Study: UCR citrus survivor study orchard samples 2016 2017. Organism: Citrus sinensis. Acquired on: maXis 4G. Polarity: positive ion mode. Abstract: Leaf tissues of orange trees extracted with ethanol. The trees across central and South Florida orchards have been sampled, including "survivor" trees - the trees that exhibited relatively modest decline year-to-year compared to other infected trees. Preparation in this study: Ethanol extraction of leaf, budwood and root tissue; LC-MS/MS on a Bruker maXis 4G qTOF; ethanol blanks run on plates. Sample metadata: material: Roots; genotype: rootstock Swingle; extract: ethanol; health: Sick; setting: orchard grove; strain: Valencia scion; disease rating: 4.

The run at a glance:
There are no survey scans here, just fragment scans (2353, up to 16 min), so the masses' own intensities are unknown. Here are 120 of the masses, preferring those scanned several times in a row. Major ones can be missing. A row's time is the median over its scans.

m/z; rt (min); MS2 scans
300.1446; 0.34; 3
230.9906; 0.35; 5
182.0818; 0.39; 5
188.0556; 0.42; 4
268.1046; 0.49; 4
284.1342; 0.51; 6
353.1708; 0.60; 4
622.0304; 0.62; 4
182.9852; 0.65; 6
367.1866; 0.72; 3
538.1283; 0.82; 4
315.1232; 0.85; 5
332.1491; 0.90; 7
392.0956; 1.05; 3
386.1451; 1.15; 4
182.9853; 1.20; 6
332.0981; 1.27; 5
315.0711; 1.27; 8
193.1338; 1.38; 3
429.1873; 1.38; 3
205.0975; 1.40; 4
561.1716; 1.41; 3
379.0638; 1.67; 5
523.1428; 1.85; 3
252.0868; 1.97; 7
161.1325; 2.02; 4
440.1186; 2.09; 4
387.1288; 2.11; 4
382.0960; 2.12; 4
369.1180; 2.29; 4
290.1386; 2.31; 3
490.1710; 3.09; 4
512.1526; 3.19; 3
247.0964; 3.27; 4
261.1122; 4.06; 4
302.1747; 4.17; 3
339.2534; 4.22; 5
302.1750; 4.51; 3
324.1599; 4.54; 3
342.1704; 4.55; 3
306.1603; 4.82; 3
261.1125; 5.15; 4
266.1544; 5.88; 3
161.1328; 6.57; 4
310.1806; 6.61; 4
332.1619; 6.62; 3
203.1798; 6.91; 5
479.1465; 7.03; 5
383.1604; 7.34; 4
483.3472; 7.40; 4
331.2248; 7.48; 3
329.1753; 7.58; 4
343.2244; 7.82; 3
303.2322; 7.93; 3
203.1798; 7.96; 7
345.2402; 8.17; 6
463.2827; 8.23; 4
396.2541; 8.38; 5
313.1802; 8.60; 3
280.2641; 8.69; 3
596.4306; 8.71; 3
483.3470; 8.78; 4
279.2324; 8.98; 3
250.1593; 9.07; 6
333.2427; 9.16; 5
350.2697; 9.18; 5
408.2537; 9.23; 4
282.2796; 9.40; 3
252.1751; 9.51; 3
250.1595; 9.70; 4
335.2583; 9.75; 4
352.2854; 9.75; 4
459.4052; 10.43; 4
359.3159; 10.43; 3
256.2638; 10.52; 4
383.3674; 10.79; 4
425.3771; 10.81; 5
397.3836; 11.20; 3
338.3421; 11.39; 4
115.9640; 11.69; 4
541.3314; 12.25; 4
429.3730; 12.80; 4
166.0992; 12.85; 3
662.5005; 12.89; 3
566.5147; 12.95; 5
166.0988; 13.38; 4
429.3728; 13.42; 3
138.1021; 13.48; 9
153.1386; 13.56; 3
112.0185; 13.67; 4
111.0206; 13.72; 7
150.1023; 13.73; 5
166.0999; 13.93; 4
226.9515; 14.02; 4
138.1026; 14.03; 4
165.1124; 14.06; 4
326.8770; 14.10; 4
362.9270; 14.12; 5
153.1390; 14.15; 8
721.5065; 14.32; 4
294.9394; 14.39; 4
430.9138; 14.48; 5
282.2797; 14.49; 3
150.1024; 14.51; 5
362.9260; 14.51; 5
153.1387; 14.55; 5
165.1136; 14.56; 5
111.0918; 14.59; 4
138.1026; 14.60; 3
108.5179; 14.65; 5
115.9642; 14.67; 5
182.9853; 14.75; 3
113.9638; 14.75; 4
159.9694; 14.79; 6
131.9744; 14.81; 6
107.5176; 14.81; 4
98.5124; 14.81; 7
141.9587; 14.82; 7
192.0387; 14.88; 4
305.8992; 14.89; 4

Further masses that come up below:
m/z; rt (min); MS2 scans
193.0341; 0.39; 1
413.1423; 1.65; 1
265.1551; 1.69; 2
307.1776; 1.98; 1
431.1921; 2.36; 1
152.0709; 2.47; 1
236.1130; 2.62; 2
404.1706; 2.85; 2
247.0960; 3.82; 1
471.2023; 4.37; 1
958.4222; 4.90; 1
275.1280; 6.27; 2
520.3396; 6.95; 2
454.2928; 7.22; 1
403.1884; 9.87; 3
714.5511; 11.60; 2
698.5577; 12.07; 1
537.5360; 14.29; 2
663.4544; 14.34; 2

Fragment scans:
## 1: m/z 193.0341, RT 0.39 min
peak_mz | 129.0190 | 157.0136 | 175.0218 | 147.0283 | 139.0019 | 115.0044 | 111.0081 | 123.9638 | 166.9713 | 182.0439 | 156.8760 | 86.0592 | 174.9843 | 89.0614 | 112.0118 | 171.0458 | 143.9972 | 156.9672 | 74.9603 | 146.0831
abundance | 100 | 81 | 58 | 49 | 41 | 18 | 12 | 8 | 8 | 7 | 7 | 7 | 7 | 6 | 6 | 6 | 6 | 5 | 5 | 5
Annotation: [M+H]+ of C6H8O7, probably Citric acid, O=C(O)CC(O)(CC(=O)O)C(=O)O. A better scan would help confirm this.
Chance of each structure for C6H8O7 [M+H]+: Citric acid, O=C(O)CC(O)(CC(=O)O)C(=O)O: 0.83; not listed: 0.17
Peak formulas, by exact mass: 111.0081 C5H3O3+; 129.0190 C5H5O4+ loss of CH2O2 + H2O; 147.0283 C5H7O5+ loss of CH2O2; 157.0136 C6H5O5+ loss of 2 H2O

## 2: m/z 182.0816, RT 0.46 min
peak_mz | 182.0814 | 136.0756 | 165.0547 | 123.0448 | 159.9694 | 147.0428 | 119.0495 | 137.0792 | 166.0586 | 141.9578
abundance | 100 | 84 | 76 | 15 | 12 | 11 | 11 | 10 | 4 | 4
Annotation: Level 2: Tyrosine | C9H11NO3 | [M+H]+ | NC(Cc1ccc(O)cc1)C(=O)O. Compound class: Organic acids and derivatives > Carboxylic acids and derivatives.
Peak formulas, by exact mass: 119.0495 C8H7O+ loss of CH5NO2; 123.0448 C7H7O2+ loss of C2H5NO; 136.0756 C8H10NO+ loss of CH2O2; 165.0547 C9H9O3+ loss of NH3; 182.0814 precursor

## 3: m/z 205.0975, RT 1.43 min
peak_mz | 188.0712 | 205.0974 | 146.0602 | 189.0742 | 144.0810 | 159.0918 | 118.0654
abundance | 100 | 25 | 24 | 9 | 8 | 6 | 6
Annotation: C11H12N2O2, seen as [M+H]+. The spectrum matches Tryptophan, NC(Cc1c[nH]c2ccccc12)C(=O)O (MSI level 2). The spectrum does not separate it from O=C(O)CNCc1c[nH]c2ccccc12.
Peak formulas, by exact mass: 118.0654 C8H8N+ loss of C3H5NO2; 144.0810 C10H10N+ loss of CH3NO2; 146.0602 C9H8NO+ loss of C2H5NO; 159.0918 C10H11N2+ loss of CH2O2; 188.0712 C11H10NO2+ loss of NH3; 205.0974 precursor

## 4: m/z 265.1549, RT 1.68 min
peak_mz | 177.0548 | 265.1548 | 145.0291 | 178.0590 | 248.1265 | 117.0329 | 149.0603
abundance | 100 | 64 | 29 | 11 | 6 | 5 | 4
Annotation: Feruloylputrescine, C14H20N2O3, [M+H]+, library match (level 2). SMILES COc1cc(C=CC(=O)NCCCCN)ccc1O. (Phenylpropanoids and polyketides > Cinnamic acids and derivatives).
Peak formulas, by exact mass: 117.0329 C8H5O+; 145.0291 C9H5O2+; 149.0603 C9H9O2+; 177.0548 C10H9O3+ feruloyl acylium; 265.1548 precursor

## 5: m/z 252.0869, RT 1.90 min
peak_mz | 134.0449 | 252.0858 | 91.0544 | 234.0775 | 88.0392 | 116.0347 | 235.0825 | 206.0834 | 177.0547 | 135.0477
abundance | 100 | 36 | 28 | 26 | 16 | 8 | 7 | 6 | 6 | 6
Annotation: Formula C12H13NO5, ion [M+H]+. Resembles Phenylacetylaspartic acid (O=C(O)CC(NC(=O)Cc1ccccc1)C(=O)O) but not peak for peak; possibly an isomer.
Peak formulas, by exact mass: 88.0392 C3H6NO2+; 91.0544 C7H7+; 116.0347 C4H6NO3+; 134.0449 C4H8NO4+; 252.0858 precursor

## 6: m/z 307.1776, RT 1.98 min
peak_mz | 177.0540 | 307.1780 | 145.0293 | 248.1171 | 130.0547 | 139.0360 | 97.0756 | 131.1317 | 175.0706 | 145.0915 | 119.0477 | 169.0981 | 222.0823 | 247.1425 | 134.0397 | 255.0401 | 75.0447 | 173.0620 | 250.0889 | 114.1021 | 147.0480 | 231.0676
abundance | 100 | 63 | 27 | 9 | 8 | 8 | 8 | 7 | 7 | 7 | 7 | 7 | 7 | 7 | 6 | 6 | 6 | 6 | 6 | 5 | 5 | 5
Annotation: [M+H]+ of C15H22N4O3, probably Feruloyl agmatine, COc1cc(C=CC(=O)NCCCCNC(=N)N)ccc1O. A better scan would help confirm this.
Chance of each structure for C15H22N4O3 [M+H]+: Feruloyl agmatine, COc1cc(C=CC(=O)NCCCCNC(=N)N)ccc1O: 0.74; COc1cc(C=CC(=O)NC(N)=NCCCCN)ccc1O: 0.07; not listed: 0.19
Peak formulas, by exact mass: 75.0447 C3H7O2+; 97.0756 C5H9N2+; 114.1021 C5H12N3+; 145.0293 C9H5O2+; 169.0981 C8H13N2O2+; 177.0540 C10H9O3+ feruloyl acylium; 307.1780 precursor

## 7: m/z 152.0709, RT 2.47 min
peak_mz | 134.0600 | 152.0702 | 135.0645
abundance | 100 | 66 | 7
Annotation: [M+H]+ of C8H9NO2, probably N-Methylanthranilic Acid, CNc1ccccc1C(=O)O.
Chance of each structure for C8H9NO2 [M+H]+: N-Methylanthranilic Acid, CNc1ccccc1C(=O)O: 0.80; 1,3-dihydroindole-2,2-diol, OC1(O)Cc2ccccc2N1: 0.05; not listed: 0.15
Peak formulas, by exact mass: 134.0600 C8H8NO+ loss of H2O; 152.0702 precursor

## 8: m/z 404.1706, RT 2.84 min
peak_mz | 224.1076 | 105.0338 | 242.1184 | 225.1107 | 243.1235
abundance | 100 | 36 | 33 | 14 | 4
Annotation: [M+H]+ of C21H25NO7; a weak lead is O=C(NCC(OC1OC(CO)C(O)C(O)C1O)c1ccccc1)c1ccccc1 or something close to it.
Peak formulas, by exact mass: 105.0338 C7H5O+; 224.1076 C15H14NO+; 242.1184 C15H16NO2+

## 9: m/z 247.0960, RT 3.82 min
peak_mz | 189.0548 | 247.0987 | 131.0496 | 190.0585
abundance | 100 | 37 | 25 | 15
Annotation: [M+H]+ of C14H14O4; a weak lead is Diallyl phthalate, C=CCOC(=O)c1ccccc1C(=O)OCC=C or something close to it. A better scan would help confirm this.
Chance of each structure for C14H14O4 [M+H]+: Diallyl phthalate, C=CCOC(=O)c1ccccc1C(=O)OCC=C: 0.45; not listed: 0.55
Peak formulas, by exact mass: 131.0496 C9H7O+; 189.0548 C11H9O3+ loss of C3H6O; 247.0987 precursor

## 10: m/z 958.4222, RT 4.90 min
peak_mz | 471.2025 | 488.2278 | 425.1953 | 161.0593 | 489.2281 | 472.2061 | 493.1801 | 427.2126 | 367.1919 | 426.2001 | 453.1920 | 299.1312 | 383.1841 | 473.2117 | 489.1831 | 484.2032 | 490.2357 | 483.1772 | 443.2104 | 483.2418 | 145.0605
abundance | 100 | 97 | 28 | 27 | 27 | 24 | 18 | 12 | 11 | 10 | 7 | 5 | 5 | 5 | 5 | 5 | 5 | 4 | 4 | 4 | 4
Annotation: Likely Limonin, CC1(C)OC2CC(=O)OCC23C1CC(=O)C1(C)C3CCC2(C)C(c3ccoc3)OC(=O)C3OC321 or a close isomer (C26H30O8, [2M+NH4]+). Another ion of the same compound would help confirm this.
Peak formulas, by exact mass: 161.0593 C10H9O2+; 367.1919 C23H27O4+; 425.1953 C25H29O6+; 427.2126 C25H31O6+; 453.1920 C26H29O7+; 471.2025 C26H31O8+; 484.2032 C19H34NO13+; 488.2278 C26H34NO8+; 489.1831 C18H33O15+; 489.2281 C30H33O6+; 493.1801 C35H25O3+

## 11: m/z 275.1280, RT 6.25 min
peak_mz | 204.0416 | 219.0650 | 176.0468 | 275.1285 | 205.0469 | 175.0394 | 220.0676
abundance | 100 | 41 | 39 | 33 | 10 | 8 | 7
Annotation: Tentative: O-Methylcedrelopsin (C16H18O4, [M+H]+), COc1cc2ccc(=O)oc2c(CC=C(C)C)c1OC, or a close isomer. Compound class: Phenylpropanoids and polyketides > Coumarins and derivatives.
Peak formulas, by exact mass: 176.0468 C10H8O3+•; 204.0416 C11H8O4+•; 219.0650 C12H11O4+ loss of C4H8; 275.1285 precursor

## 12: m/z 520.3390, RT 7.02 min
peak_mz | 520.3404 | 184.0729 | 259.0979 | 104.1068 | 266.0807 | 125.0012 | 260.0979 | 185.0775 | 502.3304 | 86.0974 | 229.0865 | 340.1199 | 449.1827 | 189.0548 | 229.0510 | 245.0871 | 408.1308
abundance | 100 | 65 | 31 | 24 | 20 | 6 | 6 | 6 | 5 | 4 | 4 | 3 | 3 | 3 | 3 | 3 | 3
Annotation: [M+H]+ of LPC 18:2, C26H50NO7P (rule-based lipid annotation).
Peak formulas, by exact mass: 86.0974 C5H12N+; 104.1068 C5H14NO+; 184.0729 C5H15NO4P+; 189.0548 C11H9O3+; 229.0865 C14H13O3+; 259.0979 C11H18NO4P+•; 502.3304 C26H49NO6P+ loss of H2O; 520.3404 precursor

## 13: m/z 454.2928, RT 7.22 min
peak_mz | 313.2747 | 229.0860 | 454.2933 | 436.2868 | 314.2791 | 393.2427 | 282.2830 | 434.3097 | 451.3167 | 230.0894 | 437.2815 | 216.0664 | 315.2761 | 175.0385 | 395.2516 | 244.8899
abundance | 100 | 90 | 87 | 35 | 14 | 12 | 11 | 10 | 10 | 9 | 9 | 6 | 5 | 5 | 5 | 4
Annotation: Lipid: LPE 16:0 (C21H44NO7P, [M+H]+).
Peak formulas, by exact mass: 175.0385 C10H7O3+; 313.2747 C19H37O3+; 454.2933 precursor

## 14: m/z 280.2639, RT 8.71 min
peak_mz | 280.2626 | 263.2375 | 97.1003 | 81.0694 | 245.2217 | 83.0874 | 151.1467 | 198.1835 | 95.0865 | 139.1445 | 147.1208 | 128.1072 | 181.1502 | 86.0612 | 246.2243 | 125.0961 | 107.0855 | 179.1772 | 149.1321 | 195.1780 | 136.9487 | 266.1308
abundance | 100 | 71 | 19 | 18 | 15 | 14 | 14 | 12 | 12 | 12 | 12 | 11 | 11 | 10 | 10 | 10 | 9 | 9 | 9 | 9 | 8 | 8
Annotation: Tentatively the lipid FA 18:2 amide (C18H33NO, [M+H]+).

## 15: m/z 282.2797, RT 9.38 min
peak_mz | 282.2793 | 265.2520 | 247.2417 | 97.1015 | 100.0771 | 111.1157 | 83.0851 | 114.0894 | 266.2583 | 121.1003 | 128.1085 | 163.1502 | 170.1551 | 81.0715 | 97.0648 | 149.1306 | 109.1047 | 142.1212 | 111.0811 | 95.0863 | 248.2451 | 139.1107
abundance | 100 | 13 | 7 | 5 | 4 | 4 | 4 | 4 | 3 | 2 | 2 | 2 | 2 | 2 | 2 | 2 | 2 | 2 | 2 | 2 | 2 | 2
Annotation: Likely the lipid FA 18:1 amide (C18H35NO, [M+H]+). A better scan would help confirm this.
Peak formulas, by exact mass: 83.0851 C6H11+; 95.0863 C7H11+; 97.0648 C6H9O+; 97.1015 C7H13+; 111.0811 C7H11O+; 170.1551 C10H20NO+; 247.2417 C18H31+ loss of H2O + NH3; 265.2520 C18H33O+ loss of NH3; 282.2793 precursor

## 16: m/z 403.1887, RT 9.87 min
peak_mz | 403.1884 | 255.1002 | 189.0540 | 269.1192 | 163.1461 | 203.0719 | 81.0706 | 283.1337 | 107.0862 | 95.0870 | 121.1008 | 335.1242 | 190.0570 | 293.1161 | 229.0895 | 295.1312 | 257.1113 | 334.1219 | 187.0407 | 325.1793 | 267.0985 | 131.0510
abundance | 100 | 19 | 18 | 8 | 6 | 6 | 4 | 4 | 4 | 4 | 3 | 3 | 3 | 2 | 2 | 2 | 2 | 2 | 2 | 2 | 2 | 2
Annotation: [M+Na]+ of C24H28O4; best candidate, uncertain: Clausarin, C=CC(C)(C)c1cc2c(O)c3c(c(C(C)(C)C=C)c2oc1=O)OC(C)(C)C=C3. Another ion of the same compound would help confirm this.
Peak formulas, by exact mass: 81.0706 C6H9+; 107.0862 C8H11+; 121.1008 C9H13+; 189.0540 C11H9O3+; 255.1002 C14H16NaO3+; 267.0985 C15H16NaO3+; 283.1337 C18H19O3+; 293.1161 C17H18NaO3+; 295.1312 C17H20NaO3+; 325.1793 C21H25O3+ loss of C3H3NaO; 403.1884 precursor

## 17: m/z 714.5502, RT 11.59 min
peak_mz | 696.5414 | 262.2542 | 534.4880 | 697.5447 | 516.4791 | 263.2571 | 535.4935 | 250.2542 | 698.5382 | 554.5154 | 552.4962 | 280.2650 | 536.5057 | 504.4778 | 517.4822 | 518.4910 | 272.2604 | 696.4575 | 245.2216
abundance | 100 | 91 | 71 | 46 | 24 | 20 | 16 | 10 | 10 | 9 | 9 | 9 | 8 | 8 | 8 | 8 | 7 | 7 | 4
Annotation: Tentatively the lipid HexCer 34:2;O3 (C40H75NO9, [M+H]+).
Peak formulas, by exact mass: 250.2542 C17H32N+; 262.2542 C18H32N+; 504.4778 C33H62NO2+; 516.4791 C34H62NO2+; 534.4880 C34H64NO3+; 536.5057 C34H66NO3+; 554.5154 C34H68NO4+; 696.5414 C40H74NO8+ loss of H2O

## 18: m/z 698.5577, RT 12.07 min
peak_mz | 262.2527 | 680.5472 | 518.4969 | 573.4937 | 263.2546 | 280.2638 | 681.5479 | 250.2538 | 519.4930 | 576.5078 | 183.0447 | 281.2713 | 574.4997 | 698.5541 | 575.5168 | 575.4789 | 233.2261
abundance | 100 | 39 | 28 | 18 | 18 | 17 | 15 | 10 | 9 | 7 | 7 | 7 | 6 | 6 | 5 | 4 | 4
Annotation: Tentatively the lipid HexCer 34:2;O2 (C40H75NO8, [M+H]+).
Peak formulas, by exact mass: 183.0447 C12H7O2+; 233.2261 C17H29+; 250.2538 C17H32N+; 262.2527 C18H32N+; 280.2638 C18H34NO+; 519.4930 C38H63+; 680.5472 C40H74NO7+ loss of H2O; 698.5541 precursor

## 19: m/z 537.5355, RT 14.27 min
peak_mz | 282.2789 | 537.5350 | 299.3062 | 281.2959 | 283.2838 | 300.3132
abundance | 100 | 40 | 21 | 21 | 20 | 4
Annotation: [M+H]+ of C34H68N2O2; a weak lead is N-[2-(hexadecanoylamino)ethyl]hexadecanamide, CCCCCCCCCCCCCCCC(=O)NCCNC(=O)CCCCCCCCCCCCCCC or something close to it. Likely class: Fatty Acyls.
Peak formulas, by exact mass: 281.2959 C18H37N2+; 282.2789 C18H36NO+; 299.3062 C18H39N2O+; 537.5350 precursor

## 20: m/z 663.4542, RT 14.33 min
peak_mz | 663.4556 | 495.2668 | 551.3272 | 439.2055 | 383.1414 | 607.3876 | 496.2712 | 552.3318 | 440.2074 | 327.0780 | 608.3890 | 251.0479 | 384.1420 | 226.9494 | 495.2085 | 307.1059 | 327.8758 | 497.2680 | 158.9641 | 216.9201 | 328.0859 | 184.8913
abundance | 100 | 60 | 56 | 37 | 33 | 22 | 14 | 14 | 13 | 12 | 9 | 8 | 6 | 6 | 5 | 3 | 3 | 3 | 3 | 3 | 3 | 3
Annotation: [M+H]+ of C42H63O4P, probably Tris(2,4-di-tert-butylphenyl)phosphate, CC(C)(C)c1ccc(OP(=O)(Oc2ccc(C(C)(C)C)cc2C(C)(C)C)Oc2ccc(C(C)(C)C)cc2C(C)(C)C)c(C(C)(C)C)c1.

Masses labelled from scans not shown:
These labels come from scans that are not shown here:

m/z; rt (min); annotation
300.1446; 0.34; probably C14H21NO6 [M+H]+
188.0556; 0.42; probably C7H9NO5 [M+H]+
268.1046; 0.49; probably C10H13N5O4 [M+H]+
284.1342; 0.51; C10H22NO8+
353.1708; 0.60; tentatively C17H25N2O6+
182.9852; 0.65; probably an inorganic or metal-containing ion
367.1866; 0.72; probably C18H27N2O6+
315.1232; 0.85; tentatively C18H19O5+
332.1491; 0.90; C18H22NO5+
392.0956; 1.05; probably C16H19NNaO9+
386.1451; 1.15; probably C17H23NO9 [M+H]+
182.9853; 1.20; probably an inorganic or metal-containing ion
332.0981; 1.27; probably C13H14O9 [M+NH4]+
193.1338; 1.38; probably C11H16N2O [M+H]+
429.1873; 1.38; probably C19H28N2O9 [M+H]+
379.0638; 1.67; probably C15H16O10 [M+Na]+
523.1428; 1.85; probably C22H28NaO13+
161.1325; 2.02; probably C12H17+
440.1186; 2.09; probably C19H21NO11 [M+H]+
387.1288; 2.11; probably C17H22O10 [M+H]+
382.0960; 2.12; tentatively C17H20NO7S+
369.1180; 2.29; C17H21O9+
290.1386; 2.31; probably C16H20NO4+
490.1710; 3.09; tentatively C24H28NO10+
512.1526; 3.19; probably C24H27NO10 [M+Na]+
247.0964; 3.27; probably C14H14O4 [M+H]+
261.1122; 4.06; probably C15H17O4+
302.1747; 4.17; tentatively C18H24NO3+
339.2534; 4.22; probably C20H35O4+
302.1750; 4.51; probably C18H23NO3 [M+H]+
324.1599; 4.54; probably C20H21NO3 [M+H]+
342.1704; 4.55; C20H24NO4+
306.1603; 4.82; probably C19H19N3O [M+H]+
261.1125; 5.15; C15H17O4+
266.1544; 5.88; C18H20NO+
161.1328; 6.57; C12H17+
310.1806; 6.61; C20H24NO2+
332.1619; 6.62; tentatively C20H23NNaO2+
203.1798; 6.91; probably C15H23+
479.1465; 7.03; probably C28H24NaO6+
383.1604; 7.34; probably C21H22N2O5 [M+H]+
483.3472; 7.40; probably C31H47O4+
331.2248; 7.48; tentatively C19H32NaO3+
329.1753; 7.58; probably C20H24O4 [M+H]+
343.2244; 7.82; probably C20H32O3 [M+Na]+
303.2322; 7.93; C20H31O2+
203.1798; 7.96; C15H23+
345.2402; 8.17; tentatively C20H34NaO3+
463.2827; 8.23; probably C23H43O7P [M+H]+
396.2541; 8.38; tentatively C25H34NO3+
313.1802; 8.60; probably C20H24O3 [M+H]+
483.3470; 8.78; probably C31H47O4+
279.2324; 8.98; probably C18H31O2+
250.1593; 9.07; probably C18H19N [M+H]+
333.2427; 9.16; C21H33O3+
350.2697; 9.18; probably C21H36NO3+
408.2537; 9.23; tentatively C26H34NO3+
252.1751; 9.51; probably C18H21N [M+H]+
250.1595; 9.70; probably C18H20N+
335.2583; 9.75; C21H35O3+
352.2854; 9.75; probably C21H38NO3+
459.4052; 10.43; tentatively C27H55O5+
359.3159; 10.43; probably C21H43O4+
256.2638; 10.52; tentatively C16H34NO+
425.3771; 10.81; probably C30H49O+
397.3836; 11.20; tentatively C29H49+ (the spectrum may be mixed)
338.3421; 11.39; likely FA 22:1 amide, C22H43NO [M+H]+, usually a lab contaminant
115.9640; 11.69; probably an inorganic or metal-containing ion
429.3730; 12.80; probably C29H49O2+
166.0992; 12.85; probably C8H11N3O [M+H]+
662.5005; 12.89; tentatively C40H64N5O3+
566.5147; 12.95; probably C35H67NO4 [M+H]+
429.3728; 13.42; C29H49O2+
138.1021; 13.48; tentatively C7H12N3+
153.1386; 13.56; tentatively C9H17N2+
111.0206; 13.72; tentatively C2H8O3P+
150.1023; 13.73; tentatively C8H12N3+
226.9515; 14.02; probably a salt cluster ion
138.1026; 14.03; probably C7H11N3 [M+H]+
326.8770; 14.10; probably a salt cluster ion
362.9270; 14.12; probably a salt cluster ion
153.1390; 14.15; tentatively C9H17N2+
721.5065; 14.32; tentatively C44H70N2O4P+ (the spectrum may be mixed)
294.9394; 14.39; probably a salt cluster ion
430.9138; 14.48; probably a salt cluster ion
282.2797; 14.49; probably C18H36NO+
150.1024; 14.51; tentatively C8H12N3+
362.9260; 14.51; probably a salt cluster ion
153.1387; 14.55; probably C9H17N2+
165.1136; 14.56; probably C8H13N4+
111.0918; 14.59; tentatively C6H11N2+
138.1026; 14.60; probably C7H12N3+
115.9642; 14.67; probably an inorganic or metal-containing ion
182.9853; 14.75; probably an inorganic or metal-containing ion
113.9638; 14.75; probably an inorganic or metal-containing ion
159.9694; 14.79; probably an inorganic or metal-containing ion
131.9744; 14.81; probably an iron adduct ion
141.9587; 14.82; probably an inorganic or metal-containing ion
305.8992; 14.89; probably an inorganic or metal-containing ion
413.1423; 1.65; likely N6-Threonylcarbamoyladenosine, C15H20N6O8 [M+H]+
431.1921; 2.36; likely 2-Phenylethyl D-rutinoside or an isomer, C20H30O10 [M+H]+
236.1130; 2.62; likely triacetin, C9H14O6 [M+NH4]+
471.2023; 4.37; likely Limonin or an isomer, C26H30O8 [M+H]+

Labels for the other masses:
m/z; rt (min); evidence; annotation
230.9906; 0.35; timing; probably [M+K]+ of the molecule that gives 193.0341 (likely Citric acid)
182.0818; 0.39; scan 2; putatively Tyrosine, C9H11NO3 [M+H]+
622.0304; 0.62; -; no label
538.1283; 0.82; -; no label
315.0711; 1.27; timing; probably [M+H]+ of the molecule that gives 332.0981 (C13H14O9)
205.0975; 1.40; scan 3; putatively Tryptophan or an isomer, C11H12N2O2 [M+H]+
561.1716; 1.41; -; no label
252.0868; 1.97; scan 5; tentatively Phenylacetylaspartic acid or an isomer, C12H13NO5 [M+H]+
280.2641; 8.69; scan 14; tentatively FA 18:2 amide, C18H33NO [M+H]+
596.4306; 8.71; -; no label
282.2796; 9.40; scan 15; likely FA 18:1 amide, C18H35NO [M+H]+, usually a lab contaminant
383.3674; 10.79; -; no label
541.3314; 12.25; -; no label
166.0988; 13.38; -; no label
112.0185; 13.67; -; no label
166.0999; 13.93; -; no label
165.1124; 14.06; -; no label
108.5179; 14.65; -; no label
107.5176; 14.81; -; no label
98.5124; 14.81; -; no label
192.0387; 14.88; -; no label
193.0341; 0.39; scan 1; likely Citric acid, C6H8O7 [M+H]+
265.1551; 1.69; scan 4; putatively Feruloylputrescine, C14H20N2O3 [M+H]+
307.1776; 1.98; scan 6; likely Feruloyl agmatine, C15H22N4O3 [M+H]+
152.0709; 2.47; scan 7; likely N-Methylanthranilic Acid, C8H9NO2 [M+H]+
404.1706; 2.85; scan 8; tentatively O=C(NCC(OC1OC(CO)C(O)C(O)C1O)c1ccccc1)c1ccccc1 or an isomer, C21H25NO7 [M+H]+
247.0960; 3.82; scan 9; tentatively Diallyl phthalate or an isomer, C14H14O4 [M+H]+, usually a lab contaminant
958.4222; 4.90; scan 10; likely Limonin or an isomer, C26H30O8 [2M+NH4]+
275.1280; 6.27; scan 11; tentatively O-Methylcedrelopsin or an isomer, C16H18O4 [M+H]+
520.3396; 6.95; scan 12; LPC 18:2, C26H50NO7P [M+H]+
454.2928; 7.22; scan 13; LPE 16:0, C21H44NO7P [M+H]+
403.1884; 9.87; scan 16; tentatively Clausarin, C24H28O4 [M+Na]+
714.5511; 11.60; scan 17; tentatively HexCer 34:2;O3, C40H75NO9 [M+H]+
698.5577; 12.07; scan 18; tentatively HexCer 34:2;O2, C40H75NO8 [M+H]+
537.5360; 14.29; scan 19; tentatively N-[2-(hexadecanoylamino)ethyl]hexadecanamide or an isomer, C34H68N2O2 [M+H]+, usually a lab contaminant
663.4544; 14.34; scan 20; likely Tris(2,4-di-tert-butylphenyl)phosphate, C42H63O4P [M+H]+, usually a lab contaminant

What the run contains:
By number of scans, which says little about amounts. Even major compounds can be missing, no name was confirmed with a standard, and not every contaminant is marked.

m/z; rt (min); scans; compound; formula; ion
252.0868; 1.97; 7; tentatively Phenylacetylaspartic acid or an isomer; C12H13NO5; [M+H]+
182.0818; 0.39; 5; putatively Tyrosine; C9H11NO3; [M+H]+
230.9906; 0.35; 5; likely Citric acid; C6H8O7; probably [M+K]+
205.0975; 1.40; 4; putatively Tryptophan or an isomer; C11H12N2O2; [M+H]+
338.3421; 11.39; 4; likely FA 22:1 amide, usually a lab contaminant; C22H43NO; [M+H]+
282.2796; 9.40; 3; likely FA 18:1 amide, usually a lab contaminant; C18H35NO; [M+H]+
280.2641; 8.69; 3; tentatively FA 18:2 amide; C18H33NO; [M+H]+
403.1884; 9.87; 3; tentatively Clausarin; C24H28O4; [M+Na]+
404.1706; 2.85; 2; tentatively O=C(NCC(OC1OC(CO)C(O)C(O)C1O)c1ccccc1)c1ccccc1 or an isomer; C21H25NO7; [M+H]+
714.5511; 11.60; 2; tentatively HexCer 34:2;O3; C40H75NO9; [M+H]+
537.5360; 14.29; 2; tentatively N-[2-(hexadecanoylamino)ethyl]hexadecanamide or an isomer, usually a lab contaminant; C34H68N2O2; [M+H]+
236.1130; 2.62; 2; likely triacetin; C9H14O6; [M+NH4]+
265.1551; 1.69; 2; putatively Feruloylputrescine; C14H20N2O3; [M+H]+
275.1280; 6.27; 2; tentatively O-Methylcedrelopsin or an isomer; C16H18O4; [M+H]+
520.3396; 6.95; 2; LPC 18:2; C26H50NO7P; [M+H]+
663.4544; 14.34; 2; likely Tris(2,4-di-tert-butylphenyl)phosphate, usually a lab contaminant; C42H63O4P; [M+H]+
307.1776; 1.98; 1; likely Feruloyl agmatine; C15H22N4O3; [M+H]+
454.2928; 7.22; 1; LPE 16:0; C21H44NO7P; [M+H]+
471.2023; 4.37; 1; likely Limonin or an isomer; C26H30O8; [M+H]+
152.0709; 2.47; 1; likely N-Methylanthranilic Acid; C8H9NO2; [M+H]+
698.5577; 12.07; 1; tentatively HexCer 34:2;O2; C40H75NO8; [M+H]+
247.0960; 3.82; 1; tentatively Diallyl phthalate or an isomer, usually a lab contaminant; C14H14O4; [M+H]+
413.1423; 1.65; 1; likely N6-Threonylcarbamoyladenosine; C15H20N6O8; [M+H]+
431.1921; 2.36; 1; likely 2-Phenylethyl D-rutinoside or an isomer; C20H30O10; [M+H]+